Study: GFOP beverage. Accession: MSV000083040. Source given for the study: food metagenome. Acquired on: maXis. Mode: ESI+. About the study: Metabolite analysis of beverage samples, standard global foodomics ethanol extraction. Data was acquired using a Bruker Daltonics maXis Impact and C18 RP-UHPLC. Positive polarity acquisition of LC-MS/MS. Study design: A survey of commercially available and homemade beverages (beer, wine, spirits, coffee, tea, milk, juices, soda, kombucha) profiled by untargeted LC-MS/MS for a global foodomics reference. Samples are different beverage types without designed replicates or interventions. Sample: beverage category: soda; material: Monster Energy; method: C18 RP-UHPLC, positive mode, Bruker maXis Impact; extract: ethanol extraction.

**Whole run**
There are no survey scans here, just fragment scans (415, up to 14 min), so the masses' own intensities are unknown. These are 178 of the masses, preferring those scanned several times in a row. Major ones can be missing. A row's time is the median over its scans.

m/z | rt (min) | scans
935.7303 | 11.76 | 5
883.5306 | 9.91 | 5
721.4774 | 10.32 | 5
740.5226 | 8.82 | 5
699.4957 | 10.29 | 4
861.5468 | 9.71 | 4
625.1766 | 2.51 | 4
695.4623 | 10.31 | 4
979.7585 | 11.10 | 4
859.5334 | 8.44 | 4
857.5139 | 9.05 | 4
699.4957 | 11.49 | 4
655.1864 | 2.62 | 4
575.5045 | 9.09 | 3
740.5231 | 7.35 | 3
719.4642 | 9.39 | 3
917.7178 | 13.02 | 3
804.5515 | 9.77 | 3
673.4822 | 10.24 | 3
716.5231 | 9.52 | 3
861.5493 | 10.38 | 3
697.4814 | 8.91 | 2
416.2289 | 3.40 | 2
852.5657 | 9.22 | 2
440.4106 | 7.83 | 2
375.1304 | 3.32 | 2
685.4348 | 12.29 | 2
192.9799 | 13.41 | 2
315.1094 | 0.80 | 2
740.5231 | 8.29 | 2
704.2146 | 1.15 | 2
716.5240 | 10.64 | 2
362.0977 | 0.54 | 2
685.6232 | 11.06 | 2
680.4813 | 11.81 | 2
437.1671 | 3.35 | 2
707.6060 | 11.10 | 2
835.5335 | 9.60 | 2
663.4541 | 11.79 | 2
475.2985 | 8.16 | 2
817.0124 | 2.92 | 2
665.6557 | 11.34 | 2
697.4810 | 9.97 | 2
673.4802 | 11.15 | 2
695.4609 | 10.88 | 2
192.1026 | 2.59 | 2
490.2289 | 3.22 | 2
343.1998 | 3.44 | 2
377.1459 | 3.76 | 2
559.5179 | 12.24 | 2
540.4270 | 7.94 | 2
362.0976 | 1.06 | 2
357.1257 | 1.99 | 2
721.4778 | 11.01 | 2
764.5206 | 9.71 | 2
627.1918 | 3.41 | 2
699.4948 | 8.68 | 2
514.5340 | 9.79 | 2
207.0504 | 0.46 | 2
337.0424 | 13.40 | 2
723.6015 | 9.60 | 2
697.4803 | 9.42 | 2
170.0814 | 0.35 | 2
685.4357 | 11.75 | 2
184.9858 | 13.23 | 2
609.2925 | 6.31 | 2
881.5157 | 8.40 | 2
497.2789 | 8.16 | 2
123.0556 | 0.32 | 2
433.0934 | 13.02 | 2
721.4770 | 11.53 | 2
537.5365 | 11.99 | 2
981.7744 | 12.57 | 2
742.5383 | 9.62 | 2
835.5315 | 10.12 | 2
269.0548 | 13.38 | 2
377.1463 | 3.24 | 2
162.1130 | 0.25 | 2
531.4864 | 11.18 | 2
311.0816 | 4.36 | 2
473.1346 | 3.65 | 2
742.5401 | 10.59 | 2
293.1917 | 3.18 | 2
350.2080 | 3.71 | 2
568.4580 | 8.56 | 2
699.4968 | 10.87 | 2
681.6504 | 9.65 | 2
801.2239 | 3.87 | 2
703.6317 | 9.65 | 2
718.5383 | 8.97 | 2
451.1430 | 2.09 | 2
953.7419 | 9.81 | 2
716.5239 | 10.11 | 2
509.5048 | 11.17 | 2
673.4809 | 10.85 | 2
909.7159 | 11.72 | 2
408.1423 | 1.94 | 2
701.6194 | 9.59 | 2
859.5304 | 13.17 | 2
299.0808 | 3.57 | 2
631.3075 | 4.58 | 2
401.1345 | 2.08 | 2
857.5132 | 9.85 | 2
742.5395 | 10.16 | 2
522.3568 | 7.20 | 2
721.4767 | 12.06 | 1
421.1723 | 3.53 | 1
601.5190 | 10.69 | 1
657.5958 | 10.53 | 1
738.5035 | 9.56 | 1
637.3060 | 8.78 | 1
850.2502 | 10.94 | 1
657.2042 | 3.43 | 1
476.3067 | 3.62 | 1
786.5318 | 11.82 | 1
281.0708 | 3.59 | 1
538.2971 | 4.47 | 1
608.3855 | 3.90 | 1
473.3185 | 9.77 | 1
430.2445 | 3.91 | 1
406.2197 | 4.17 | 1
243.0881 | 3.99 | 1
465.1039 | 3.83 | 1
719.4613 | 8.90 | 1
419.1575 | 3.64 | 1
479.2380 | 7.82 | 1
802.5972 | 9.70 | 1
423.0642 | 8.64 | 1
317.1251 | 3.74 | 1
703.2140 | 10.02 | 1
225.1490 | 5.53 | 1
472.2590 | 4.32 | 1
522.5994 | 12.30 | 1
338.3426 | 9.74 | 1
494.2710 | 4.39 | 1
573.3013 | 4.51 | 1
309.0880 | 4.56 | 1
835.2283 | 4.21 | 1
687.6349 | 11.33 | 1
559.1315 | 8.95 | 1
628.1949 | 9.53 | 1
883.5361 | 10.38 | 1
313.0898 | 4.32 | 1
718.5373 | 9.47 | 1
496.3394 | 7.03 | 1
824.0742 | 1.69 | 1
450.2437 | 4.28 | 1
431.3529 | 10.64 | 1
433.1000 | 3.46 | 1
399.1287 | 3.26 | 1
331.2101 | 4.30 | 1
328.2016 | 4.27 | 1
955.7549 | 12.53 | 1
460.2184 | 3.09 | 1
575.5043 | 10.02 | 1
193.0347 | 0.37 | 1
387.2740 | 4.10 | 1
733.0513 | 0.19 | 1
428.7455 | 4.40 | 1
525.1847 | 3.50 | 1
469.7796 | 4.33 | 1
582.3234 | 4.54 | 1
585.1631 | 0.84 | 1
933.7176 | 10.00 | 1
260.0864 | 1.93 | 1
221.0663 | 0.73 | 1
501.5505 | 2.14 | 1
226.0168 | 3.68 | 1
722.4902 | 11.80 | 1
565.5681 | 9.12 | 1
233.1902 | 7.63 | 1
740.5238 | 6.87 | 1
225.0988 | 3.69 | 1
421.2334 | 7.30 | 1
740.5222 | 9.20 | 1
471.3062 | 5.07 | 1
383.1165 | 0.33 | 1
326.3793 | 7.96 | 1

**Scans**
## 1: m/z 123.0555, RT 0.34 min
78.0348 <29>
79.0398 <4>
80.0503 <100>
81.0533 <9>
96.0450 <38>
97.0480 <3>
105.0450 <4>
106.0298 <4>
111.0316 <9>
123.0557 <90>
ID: Nicotinamide, NC(=O)c1cccnc1; C6H6N2O, [M+H]+. No standard was run.
Ranked candidates for C6H6N2O [M+H]+: Nicotinamide, NC(=O)c1cccnc1 (0.91) | none of these (0.09)
Fragment ions: 123.0557 = C6H7N2O+ precursor | 106.0298 = C6H4NO+ (NH3 lost) | 96.0450 = C5H6NO+ (HCN lost) | 80.0503 = C5H6N+ (HNCO lost) | 78.0348 = C5H4N+ (CH3NO lost)

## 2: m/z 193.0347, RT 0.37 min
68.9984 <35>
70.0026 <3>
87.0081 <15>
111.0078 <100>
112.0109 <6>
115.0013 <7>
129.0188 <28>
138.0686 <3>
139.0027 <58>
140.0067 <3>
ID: Putatively Citric acid (C6H8O7, [M+H]+): O=C(O)CC(O)(CC(=O)O)C(=O)O.
Fragment ions: 129.0188 = C5H5O4+ (CH2O2 + H2O lost) | 111.0078 = C5H3O3+ | 87.0081 = C3H3O3+

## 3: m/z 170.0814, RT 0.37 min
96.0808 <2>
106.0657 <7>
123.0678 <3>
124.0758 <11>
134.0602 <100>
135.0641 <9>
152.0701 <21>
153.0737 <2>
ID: [M+H]+, C8H11NO3, Cc1ncc(CO)c(CO)c1O, pyridoxine [level 2]. Class: Organoheterocyclic compounds / Pyridines and derivatives.
Fragment ions: 152.0701 = C8H10NO2+ (H2O lost) | 134.0602 = C8H8NO+ (2 H2O lost) | 124.0758 = C7H10NO+ (CH2O2 lost) | 106.0657 = C7H8N+ (CH2O2 + H2O lost) | 96.0808 = C6H10N+ (C2H2O3 lost)

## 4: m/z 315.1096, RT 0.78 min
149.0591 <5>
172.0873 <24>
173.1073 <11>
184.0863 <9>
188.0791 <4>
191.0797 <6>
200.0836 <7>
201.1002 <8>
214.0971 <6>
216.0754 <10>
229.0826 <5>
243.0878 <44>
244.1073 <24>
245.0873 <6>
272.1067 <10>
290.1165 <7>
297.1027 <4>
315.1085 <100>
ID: Tentatively Cc1cc2nc3c(=O)[nH]c(=O)nc-3n(CCC(=O)O)c2cc1C (C15H14N4O4, [M+H]+). Class: Pteridines and derivatives.
Ranked candidates for C15H14N4O4 [M+H]+: Cc1cc2nc3c(=O)[nH]c(=O)nc-3n(CCC(=O)O)c2cc1C (0.58) | Cc1cc2nc3c(=O)[nH]c(=O)nc-3n(CC(O)C=O)c2cc1C (0.19) | none of these (0.23)
Fragment ions: 315.1085 = C15H15N4O4+ precursor | 243.0878 = C12H11N4O2+ (C3H4O2 lost) | 200.0836 = C13H12O2+• | 173.1073 = C11H13N2+ | 172.0873 = C10H10N3+ | 149.0591 = C7H7N3O+•

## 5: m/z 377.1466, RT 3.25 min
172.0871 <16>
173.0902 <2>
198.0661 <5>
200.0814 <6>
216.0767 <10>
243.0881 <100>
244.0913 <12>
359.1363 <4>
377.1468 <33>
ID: [M+H]+ of Riboflavin (C17H20N4O6); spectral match. Cc1cc2nc3c(=O)[nH]c(=O)nc-3n(CC(O)C(O)C(O)CO)c2cc1C.
Fragment ions: 377.1468 = C17H21N4O6+ precursor | 359.1363 = C17H19N4O5+ (H2O lost) | 243.0881 = C12H11N4O2+ from *n1c2nc(=O)[nH]c(=O)c-2nc2cc(C)c(C)cc21 | 198.0661 = C11H8N3O+ | 172.0871 = C10H10N3+

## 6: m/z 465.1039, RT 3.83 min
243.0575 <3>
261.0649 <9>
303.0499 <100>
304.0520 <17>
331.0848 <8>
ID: [M]+ of C21H21O12; a weak lead is Delphinidin 3-galactoside, OCC1OC(Oc2cc3c(O)cc(O)cc3[o+]c2-c2cc(O)c(O)c(O)c2)C(O)C(O)C1O or something close to it. Class: Flavonoids.
Ranked candidates: Delphinidin 3-galactoside, OCC1OC(Oc2cc3c(O)cc(O)cc3[o+]c2-c2cc(O)c(O)c(O)c2)C(O)C(O)C1O as [M]+ (0.41) | Isoquercitroside, O=c1c(OC2OC(C(O)CO)C(O)C2O)c(-c2ccc(O)c(O)c2)oc2cc(O)cc(O)c12 as [M+H]+ (0.08) | Delphinidin 3-galactoside, [O-]c1c(O)cc(-c2[o+]c3cc(O)cc(O)c3cc2OC2OC(CO)C(O)C(O)C2O)cc1O as [M+H]+ (0.07) | Hyperoside, O=c1c(OC2OC(CO)C(O)C(O)C2O)c(-c2ccc(O)c(O)c2)oc2cc(O)cc(O)c12 as [M+H]+ (0.05) | none of these (0.39)
Fragment ions: 303.0499 = C15H11O7+

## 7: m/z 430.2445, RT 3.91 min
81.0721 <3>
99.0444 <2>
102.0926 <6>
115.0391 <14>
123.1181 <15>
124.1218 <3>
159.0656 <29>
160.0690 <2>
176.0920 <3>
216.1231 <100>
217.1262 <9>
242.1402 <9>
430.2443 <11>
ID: [M+H]+ of C21H35NO8, probably COC(=O)CCC(=O)OCCN1C(C)(C)CC(OC(=O)CCC(=O)OC)CC1(C)C. Class: Carboxylic acids and derivatives.
Ranked candidates for C21H35NO8 [M+H]+: COC(=O)CCC(=O)OCCN1C(C)(C)CC(OC(=O)CCC(=O)OC)CC1(C)C (0.78) | none of these (0.22)
Fragment ions: 430.2443 = C21H36NO8+ precursor | 242.1402 = C12H20NO4+ | 216.1231 = C10H18NO4+ | 159.0656 = C7H11O4+ from *CCOC(=O)CCC(=O)OC | 123.1181 = C9H15+ | 115.0391 = C5H7O3+ from *C(=O)CCC(=O)OC | 102.0926 = C5H12NO+

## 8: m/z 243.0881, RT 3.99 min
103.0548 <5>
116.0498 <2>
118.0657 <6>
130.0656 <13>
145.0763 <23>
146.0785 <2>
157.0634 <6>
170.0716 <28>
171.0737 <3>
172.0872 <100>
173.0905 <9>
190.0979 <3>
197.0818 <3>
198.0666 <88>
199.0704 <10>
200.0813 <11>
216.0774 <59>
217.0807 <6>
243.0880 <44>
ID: C12H10N4O2, seen as [M+H]+. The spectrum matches lumichrome, Cc1cc2nc3[nH]c(=O)[nH]c(=O)c3nc2cc1C (MSI level 2). (Organoheterocyclic compounds / Pteridines and derivatives).
Fragment ions: 243.0880 = C12H11N4O2+ precursor | 216.0774 = C11H10N3O2+ (HCN lost) | 198.0666 = C11H8N3O+ (CH3NO lost) | 197.0818 = C11H9N4+ (CH2O2 lost) | 172.0872 = C10H10N3+ (C2HNO2 lost) | 170.0716 = C10H8N3+ (C2H3NO2 lost) | 145.0763 = C9H9N2+ (C3H2N2O2 lost) | 130.0656 = C9H8N+ | 118.0657 = C8H8N+ | 103.0548 = C8H7+

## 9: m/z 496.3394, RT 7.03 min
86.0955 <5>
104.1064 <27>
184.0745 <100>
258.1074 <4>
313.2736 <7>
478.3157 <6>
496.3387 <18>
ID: [M+H]+ of LPC 16:0, C24H50NO7P (rule-based lipid annotation).
Fragment ions: 496.3387 = C24H51NO7P+ precursor | 313.2736 = C19H37O3+ | 184.0745 = C5H15NO4P+ | 104.1064 = C5H14NO+

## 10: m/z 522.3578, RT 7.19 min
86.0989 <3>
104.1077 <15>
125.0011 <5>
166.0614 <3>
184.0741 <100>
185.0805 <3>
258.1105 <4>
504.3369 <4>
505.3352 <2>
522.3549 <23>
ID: LPC 18:1, C26H52NO7P, [M+H]+; lysophosphatidylcholine by its class-specific fragments.
Fragment ions: 522.3549 = C26H53NO7P+ precursor | 258.1105 = C8H21NO6P+ | 184.0741 = C5H15NO4P+ | 125.0011 = C2H6O4P+ | 104.1077 = C5H14NO+

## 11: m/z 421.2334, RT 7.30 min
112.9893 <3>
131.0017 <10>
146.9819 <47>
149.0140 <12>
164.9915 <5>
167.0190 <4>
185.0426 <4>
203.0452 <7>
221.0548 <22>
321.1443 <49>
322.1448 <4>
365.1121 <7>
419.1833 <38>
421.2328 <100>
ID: Tri(butoxyethyl)phosphate, CCCCOCCOP(=O)(OCCOCCCC)OCCOCCCC; C18H39O7P, [M+Na]+. No standard was run.
Ranked candidates for C18H39O7P [M+Na]+: Tri(butoxyethyl)phosphate, CCCCOCCOP(=O)(OCCOCCCC)OCCOCCCC (0.90) | none of these (0.10)
Fragment ions: 421.2328 = C18H39NaO7P+ precursor | 321.1443 = C12H27NaO6P+ | 221.0548 = C6H15NaO5P+ | 203.0452 = C6H13NaO4P+ | 146.9819 = C2H5NaO4P+

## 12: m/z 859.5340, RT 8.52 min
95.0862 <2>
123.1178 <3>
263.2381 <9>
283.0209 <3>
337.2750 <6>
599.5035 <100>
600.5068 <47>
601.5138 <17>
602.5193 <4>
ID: A weak lead: PI 36:4, C45H79O13P, [M+H]+.
Fragment ions: 599.5035 = C39H67O4+ | 337.2750 = C21H37O3+ | 263.2381 = C18H31O+

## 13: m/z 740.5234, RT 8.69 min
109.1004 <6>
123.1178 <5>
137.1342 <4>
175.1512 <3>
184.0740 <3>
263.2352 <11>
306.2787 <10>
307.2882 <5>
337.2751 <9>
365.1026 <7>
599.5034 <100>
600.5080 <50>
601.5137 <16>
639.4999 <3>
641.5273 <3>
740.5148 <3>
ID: Level 3: PE 36:4 | C41H74NO8P | [M+H]+.
Fragment ions: 599.5034 = C39H67O4+ | 337.2751 = C21H37O3+ | 123.1178 = C9H15+

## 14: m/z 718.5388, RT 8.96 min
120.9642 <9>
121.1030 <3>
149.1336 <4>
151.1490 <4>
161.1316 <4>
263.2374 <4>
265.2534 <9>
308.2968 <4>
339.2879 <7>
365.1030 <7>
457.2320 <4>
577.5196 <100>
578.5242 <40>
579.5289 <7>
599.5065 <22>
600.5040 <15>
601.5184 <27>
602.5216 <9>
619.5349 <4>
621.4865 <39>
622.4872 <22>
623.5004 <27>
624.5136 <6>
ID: Lipid: PE 34:1 (C39H76NO8P, [M+H]+).
Fragment ions: 624.5136 = C37H71NO4P+ (C2H6O4 lost) | 621.4865 = C34H70O7P+ (C5H7NO lost) | 577.5196 = C37H69O4+ | 265.2534 = C18H33O+ | 263.2374 = C18H31O+ | 151.1490 = C11H19+

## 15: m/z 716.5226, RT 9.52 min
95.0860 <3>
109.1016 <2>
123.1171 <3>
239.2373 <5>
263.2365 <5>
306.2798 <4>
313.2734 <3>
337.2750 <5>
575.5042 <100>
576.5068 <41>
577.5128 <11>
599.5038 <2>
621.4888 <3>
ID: [M+H]+ of PE 34:2, C39H74NO8P (rule-based lipid annotation). Only the total of carbons and double bonds is known.
Fragment ions: 575.5042 = C37H67O4+ | 337.2750 = C21H37O3+ | 306.2798 = C20H36NO+ | 239.2373 = C16H31O+

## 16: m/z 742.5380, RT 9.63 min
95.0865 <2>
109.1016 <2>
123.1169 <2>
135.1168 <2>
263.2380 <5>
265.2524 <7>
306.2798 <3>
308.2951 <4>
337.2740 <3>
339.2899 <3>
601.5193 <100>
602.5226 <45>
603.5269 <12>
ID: Level 3: PE 36:3 | C41H76NO8P | [M+H]+.
Fragment ions: 601.5193 = C39H69O4+ | 308.2951 = C20H38NO+ | 265.2524 = C18H33O+ | 263.2380 = C18H31O+

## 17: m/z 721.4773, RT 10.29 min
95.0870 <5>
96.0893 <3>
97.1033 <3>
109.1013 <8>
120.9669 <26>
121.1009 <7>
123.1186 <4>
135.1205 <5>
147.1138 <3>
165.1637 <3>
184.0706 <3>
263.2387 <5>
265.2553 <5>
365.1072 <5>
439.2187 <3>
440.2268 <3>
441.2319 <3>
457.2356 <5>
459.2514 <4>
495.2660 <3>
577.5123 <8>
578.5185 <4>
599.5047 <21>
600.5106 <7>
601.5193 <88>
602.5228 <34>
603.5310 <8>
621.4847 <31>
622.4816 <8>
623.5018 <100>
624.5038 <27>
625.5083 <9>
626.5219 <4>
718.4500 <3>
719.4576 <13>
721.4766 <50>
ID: Likely the lipid PA 36:3 (C39H71O8P, [M+Na]+).
Fragment ions: 721.4766 = C39H71NaO8P+ precursor | 623.5018 = C39H68NaO4+ (H3PO4 lost) | 601.5193 = C37H70NaO4+ | 599.5047 = C37H68NaO4+ | 457.2356 = C23H38O7P+ | 263.2387 = C18H31O+ | 121.1009 = C9H13+ | 109.1013 = C8H13+

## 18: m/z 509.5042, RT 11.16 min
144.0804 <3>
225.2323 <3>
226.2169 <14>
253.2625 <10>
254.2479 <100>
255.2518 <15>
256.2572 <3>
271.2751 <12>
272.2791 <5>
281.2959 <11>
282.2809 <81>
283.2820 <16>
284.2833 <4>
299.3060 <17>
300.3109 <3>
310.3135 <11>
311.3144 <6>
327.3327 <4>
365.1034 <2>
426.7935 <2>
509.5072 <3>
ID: [M+H]+ of C32H64N2O2; a weak lead is N-[2-(tetradecanoylamino)ethyl]hexadecanamide, CCCCCCCCCCCCCCCC(=O)NCCNC(=O)CCCCCCCCCCCCC or something close to it. Class: Fatty Acyls.
Fragment ions: 509.5072 = C32H65N2O2+ precursor | 299.3060 = C18H39N2O+ | 282.2809 = C18H36NO+ | 281.2959 = C18H37N2+ | 271.2751 = C16H35N2O+ | 254.2479 = C16H32NO+ | 226.2169 = C14H28NO+

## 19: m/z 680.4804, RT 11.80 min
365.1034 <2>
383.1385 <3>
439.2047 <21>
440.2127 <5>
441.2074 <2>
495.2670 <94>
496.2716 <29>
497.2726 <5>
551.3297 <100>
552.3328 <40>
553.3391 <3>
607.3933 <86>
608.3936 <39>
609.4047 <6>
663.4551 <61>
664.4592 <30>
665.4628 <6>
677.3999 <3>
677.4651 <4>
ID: [M+NH4]+ of C42H63O4P, probably Tris(2,4-di-tert-butylphenyl)phosphate, CC(C)(C)c1ccc(OP(=O)(Oc2ccc(C(C)(C)C)cc2C(C)(C)C)Oc2ccc(C(C)(C)C)cc2C(C)(C)C)c(C(C)(C)C)c1. Class: Organic phosphoric acids and derivatives.
Ranked candidates for C42H63O4P [M+NH4]+: Tris(2,4-di-tert-butylphenyl)phosphate, CC(C)(C)c1ccc(OP(=O)(Oc2ccc(C(C)(C)C)cc2C(C)(C)C)Oc2ccc(C(C)(C)C)cc2C(C)(C)C)c(C(C)(C)C)c1 (0.80) | none of these (0.20)
Fragment ions: 663.4551 = C42H64O4P+ (NH3 lost) | 607.3933 = C38H56O4P+ (C4H11N lost) | 551.3297 = C34H48O4P+ | 495.2670 = C30H40O4P+ | 439.2047 = C26H32O4P+

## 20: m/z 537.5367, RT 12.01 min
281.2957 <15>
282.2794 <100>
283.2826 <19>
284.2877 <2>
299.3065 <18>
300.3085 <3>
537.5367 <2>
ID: [M+H]+ of C34H68N2O2; a weak lead is N-[2-(hexadecanoylamino)ethyl]hexadecanamide, CCCCCCCCCCCCCCCC(=O)NCCNC(=O)CCCCCCCCCCCCCCC or something close to it. Class: Fatty Acyls.
Fragment ions: 537.5367 = C34H69N2O2+ precursor | 299.3065 = C18H39N2O+ | 282.2794 = C18H36NO+ | 281.2957 = C18H37N2+

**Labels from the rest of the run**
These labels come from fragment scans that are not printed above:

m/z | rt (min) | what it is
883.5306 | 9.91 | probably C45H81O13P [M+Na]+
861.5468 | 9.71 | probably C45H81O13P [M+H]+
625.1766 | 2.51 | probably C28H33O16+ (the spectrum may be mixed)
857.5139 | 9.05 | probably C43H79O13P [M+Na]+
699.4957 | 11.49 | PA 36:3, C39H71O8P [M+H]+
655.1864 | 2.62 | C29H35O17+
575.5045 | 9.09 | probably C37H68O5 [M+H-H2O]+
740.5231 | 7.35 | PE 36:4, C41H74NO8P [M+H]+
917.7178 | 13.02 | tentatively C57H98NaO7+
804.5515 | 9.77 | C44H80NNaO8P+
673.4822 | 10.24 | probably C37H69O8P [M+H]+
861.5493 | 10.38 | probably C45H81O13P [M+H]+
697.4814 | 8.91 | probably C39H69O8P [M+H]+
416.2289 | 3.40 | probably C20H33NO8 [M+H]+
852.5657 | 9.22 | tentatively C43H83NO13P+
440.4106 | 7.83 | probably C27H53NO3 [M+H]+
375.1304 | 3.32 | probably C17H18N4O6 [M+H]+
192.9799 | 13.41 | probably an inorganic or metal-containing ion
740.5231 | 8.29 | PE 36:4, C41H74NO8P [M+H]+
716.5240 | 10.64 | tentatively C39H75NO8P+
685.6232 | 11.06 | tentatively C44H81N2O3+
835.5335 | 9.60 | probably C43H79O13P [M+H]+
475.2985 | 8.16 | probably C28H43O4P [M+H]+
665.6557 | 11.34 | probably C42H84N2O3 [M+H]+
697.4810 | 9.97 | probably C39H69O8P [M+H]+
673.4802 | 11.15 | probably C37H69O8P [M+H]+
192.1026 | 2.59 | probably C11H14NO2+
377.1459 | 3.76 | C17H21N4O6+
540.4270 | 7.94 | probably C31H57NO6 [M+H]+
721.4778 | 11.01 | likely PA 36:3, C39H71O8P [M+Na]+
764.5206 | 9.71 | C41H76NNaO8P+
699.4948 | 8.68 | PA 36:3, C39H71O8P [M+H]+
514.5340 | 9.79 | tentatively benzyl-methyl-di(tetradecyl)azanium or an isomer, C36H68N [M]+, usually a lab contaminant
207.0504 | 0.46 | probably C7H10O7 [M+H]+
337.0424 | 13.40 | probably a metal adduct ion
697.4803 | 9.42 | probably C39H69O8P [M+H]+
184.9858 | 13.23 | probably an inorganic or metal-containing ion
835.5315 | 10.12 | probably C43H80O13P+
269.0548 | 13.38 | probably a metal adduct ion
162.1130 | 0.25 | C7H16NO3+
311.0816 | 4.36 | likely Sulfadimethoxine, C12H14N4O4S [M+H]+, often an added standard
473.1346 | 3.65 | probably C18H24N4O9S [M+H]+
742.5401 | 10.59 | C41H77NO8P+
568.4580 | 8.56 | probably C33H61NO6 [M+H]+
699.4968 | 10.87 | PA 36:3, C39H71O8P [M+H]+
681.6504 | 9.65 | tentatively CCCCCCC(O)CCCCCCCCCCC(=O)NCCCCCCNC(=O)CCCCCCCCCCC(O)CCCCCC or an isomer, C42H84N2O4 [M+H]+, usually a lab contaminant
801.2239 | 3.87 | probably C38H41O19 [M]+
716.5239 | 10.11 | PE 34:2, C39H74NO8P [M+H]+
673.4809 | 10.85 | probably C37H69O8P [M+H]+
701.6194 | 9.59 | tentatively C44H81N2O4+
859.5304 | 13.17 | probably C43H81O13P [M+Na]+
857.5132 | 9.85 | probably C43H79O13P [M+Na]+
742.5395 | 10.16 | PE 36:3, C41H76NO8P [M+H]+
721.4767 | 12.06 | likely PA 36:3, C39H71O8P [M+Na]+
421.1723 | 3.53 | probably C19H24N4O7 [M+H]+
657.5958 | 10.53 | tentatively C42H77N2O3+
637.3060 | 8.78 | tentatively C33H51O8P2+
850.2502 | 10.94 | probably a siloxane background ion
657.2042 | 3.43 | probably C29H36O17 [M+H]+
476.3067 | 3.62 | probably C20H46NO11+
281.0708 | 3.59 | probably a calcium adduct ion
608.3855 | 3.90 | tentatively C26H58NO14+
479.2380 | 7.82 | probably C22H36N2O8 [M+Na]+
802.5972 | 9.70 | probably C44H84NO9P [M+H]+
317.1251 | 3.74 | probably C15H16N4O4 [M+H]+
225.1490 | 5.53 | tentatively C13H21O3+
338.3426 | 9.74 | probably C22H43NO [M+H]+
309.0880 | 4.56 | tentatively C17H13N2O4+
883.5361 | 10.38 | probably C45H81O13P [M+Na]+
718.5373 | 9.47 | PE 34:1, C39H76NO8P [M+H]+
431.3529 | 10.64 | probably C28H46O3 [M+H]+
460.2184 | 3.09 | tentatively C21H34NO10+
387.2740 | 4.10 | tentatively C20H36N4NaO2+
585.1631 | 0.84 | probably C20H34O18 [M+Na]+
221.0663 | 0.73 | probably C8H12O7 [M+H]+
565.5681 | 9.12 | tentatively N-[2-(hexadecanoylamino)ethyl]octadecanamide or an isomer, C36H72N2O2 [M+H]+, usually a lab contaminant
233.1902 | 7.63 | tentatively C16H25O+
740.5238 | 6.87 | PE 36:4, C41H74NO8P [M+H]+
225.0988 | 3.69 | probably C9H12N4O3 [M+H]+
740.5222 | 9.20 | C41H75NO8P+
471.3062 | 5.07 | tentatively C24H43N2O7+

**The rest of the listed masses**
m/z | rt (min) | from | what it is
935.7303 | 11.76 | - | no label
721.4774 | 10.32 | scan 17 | likely PA 36:3, C39H71O8P [M+Na]+
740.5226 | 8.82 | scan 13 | PE 36:4, C41H74NO8P [M+H]+
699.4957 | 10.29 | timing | probably [M+H]+ of the molecule that gives 721.4774 (likely PA 36:3)
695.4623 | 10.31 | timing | probably [M+Na]+ of the molecule that gives 673.4822 (C37H69O8P)
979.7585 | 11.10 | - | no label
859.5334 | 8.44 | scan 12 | tentatively PI 36:4, C45H79O13P [M+H]+
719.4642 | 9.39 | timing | probably [M+Na]+ of the molecule that gives 697.4803 (C39H69O8P)
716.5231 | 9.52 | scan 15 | PE 34:2, C39H74NO8P [M+H]+
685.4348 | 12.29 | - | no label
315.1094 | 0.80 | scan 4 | tentatively Cc1cc2nc3c(=O)[nH]c(=O)nc-3n(CCC(=O)O)c2cc1C, C15H14N4O4 [M+H]+
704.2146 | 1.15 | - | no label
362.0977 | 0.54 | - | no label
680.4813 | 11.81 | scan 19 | likely Tris(2,4-di-tert-butylphenyl)phosphate, C42H63O4P [M+NH4]+, usually a lab contaminant
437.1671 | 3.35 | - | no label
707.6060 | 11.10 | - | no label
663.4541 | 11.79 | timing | probably [M+H]+ of the molecule that gives 680.4813 (likely Tris(2,4-di-tert-butylphenyl)phosphate), usually a lab contaminant
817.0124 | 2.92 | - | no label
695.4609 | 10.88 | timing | probably [M+Na]+ of the molecule that gives 673.4809 (C37H69O8P)
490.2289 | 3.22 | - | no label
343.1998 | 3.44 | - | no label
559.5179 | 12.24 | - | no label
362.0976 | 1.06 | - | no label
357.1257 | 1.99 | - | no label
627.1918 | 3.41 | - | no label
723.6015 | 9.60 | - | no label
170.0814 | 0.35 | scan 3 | putatively pyridoxine, C8H11NO3 [M+H]+
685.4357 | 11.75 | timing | probably [M+Na]+ of the molecule that gives 680.4813 (likely Tris(2,4-di-tert-butylphenyl)phosphate), usually a lab contaminant
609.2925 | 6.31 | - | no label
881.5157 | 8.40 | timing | probably [M+Na]+ of the molecule that gives 859.5334 (tentatively PI 36:4)
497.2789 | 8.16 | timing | probably [M+Na]+ of the molecule that gives 475.2985 (C28H43O4P)
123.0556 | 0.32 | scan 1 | Nicotinamide, C6H6N2O [M+H]+
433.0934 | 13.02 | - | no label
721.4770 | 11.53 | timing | probably [M+Na]+ of the molecule that gives 699.4957 (PA 36:3)
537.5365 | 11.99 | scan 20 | tentatively N-[2-(hexadecanoylamino)ethyl]hexadecanamide or an isomer, C34H68N2O2 [M+H]+, usually a lab contaminant
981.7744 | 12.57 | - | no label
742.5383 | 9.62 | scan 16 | PE 36:3, C41H76NO8P [M+H]+
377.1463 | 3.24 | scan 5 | putatively Riboflavin, C17H20N4O6 [M+H]+
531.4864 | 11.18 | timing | probably [M+Na]+ of the molecule that gives 509.5048 (C32H64N2O2), usually a lab contaminant
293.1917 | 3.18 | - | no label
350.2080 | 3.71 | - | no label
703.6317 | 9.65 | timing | probably [M+Na]+ of the molecule that gives 681.6504 (C42H84N2O4), usually a lab contaminant
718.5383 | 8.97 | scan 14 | PE 34:1, C39H76NO8P [M+H]+
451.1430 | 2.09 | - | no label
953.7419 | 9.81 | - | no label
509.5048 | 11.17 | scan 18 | tentatively N-[2-(tetradecanoylamino)ethyl]hexadecanamide or an isomer, C32H64N2O2 [M+H]+, usually a lab contaminant
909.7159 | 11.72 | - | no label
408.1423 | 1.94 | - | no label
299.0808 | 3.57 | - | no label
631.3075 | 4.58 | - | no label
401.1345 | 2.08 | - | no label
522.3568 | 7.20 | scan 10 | LPC 18:1, C26H52NO7P [M+H]+
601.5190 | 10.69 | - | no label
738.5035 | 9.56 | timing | probably [M+Na]+ of the molecule that gives 716.5231 (PE 34:2)
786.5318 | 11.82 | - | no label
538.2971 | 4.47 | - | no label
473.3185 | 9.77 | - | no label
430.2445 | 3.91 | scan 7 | likely COC(=O)CCC(=O)OCCN1C(C)(C)CC(OC(=O)CCC(=O)OC)CC1(C)C, C21H35NO8 [M+H]+, usually a lab contaminant
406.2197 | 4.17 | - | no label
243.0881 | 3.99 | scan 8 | putatively lumichrome, C12H10N4O2 [M+H]+
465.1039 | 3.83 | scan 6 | tentatively Delphinidin 3-galactoside or an isomer, C21H21O12 [M]+
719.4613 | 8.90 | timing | probably [M+Na]+ of the molecule that gives 697.4814 (C39H69O8P)
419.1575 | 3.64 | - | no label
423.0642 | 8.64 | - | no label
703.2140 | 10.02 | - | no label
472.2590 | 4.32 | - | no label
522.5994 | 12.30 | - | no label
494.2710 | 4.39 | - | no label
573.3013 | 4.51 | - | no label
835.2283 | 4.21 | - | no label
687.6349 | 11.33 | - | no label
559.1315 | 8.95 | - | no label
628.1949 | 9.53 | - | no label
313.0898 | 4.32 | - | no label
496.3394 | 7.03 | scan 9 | LPC 16:0, C24H50NO7P [M+H]+
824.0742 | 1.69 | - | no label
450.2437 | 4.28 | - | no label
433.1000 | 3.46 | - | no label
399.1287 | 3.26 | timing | probably [M+Na]+ of the molecule that gives 377.1463 (putatively Riboflavin)
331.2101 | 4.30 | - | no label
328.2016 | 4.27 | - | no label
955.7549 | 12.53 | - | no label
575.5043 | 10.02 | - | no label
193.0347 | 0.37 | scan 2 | putatively Citric acid, C6H8O7 [M+H]+
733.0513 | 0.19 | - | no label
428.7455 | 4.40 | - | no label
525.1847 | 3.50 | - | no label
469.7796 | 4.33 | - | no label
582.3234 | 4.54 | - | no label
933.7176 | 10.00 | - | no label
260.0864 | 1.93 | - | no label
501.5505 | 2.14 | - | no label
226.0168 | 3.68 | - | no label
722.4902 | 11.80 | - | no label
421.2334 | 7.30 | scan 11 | Tri(butoxyethyl)phosphate, C18H39O7P [M+Na]+, usually a lab contaminant
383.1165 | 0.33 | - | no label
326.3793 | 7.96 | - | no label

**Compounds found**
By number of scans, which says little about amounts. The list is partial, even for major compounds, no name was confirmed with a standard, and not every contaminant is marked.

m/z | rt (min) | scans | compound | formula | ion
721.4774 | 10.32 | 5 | likely PA 36:3 | C39H71O8P | [M+Na]+
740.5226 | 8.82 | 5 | PE 36:4 | C41H74NO8P | [M+H]+
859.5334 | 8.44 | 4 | tentatively PI 36:4 | C45H79O13P | [M+H]+
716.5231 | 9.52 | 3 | PE 34:2 | C39H74NO8P | [M+H]+
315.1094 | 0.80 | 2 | tentatively Cc1cc2nc3c(=O)[nH]c(=O)nc-3n(CCC(=O)O)c2cc1C | C15H14N4O4 | [M+H]+
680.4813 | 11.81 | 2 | likely Tris(2,4-di-tert-butylphenyl)phosphate, usually a lab contaminant | C42H63O4P | [M+NH4]+
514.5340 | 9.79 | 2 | tentatively benzyl-methyl-di(tetradecyl)azanium or an isomer, usually a lab contaminant | C36H68N | [M]+
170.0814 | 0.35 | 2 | putatively pyridoxine | C8H11NO3 | [M+H]+
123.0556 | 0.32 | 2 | Nicotinamide | C6H6N2O | [M+H]+
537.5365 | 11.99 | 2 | tentatively N-[2-(hexadecanoylamino)ethyl]hexadecanamide or an isomer, usually a lab contaminant | C34H68N2O2 | [M+H]+
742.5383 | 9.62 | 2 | PE 36:3 | C41H76NO8P | [M+H]+
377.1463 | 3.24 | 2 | putatively Riboflavin | C17H20N4O6 | [M+H]+
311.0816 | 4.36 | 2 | likely Sulfadimethoxine, often an added standard | C12H14N4O4S | [M+H]+
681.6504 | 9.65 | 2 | tentatively CCCCCCC(O)CCCCCCCCCCC(=O)NCCCCCCNC(=O)CCCCCCCCCCC(O)CCCCCC or an isomer, usually a lab contaminant | C42H84N2O4 | [M+H]+
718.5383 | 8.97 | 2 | PE 34:1 | C39H76NO8P | [M+H]+
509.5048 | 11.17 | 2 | tentatively N-[2-(tetradecanoylamino)ethyl]hexadecanamide or an isomer, usually a lab contaminant | C32H64N2O2 | [M+H]+
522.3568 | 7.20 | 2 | LPC 18:1 | C26H52NO7P | [M+H]+
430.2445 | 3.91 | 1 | likely COC(=O)CCC(=O)OCCN1C(C)(C)CC(OC(=O)CCC(=O)OC)CC1(C)C, usually a lab contaminant | C21H35NO8 | [M+H]+
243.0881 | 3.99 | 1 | putatively lumichrome | C12H10N4O2 | [M+H]+
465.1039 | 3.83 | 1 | tentatively Delphinidin 3-galactoside or an isomer | C21H21O12 | [M]+
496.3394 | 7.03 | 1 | LPC 16:0 | C24H50NO7P | [M+H]+
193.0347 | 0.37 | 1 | putatively Citric acid | C6H8O7 | [M+H]+
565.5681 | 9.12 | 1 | tentatively N-[2-(hexadecanoylamino)ethyl]octadecanamide or an isomer, usually a lab contaminant | C36H72N2O2 | [M+H]+
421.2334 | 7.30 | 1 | Tri(butoxyethyl)phosphate, usually a lab contaminant | C18H39O7P | [M+Na]+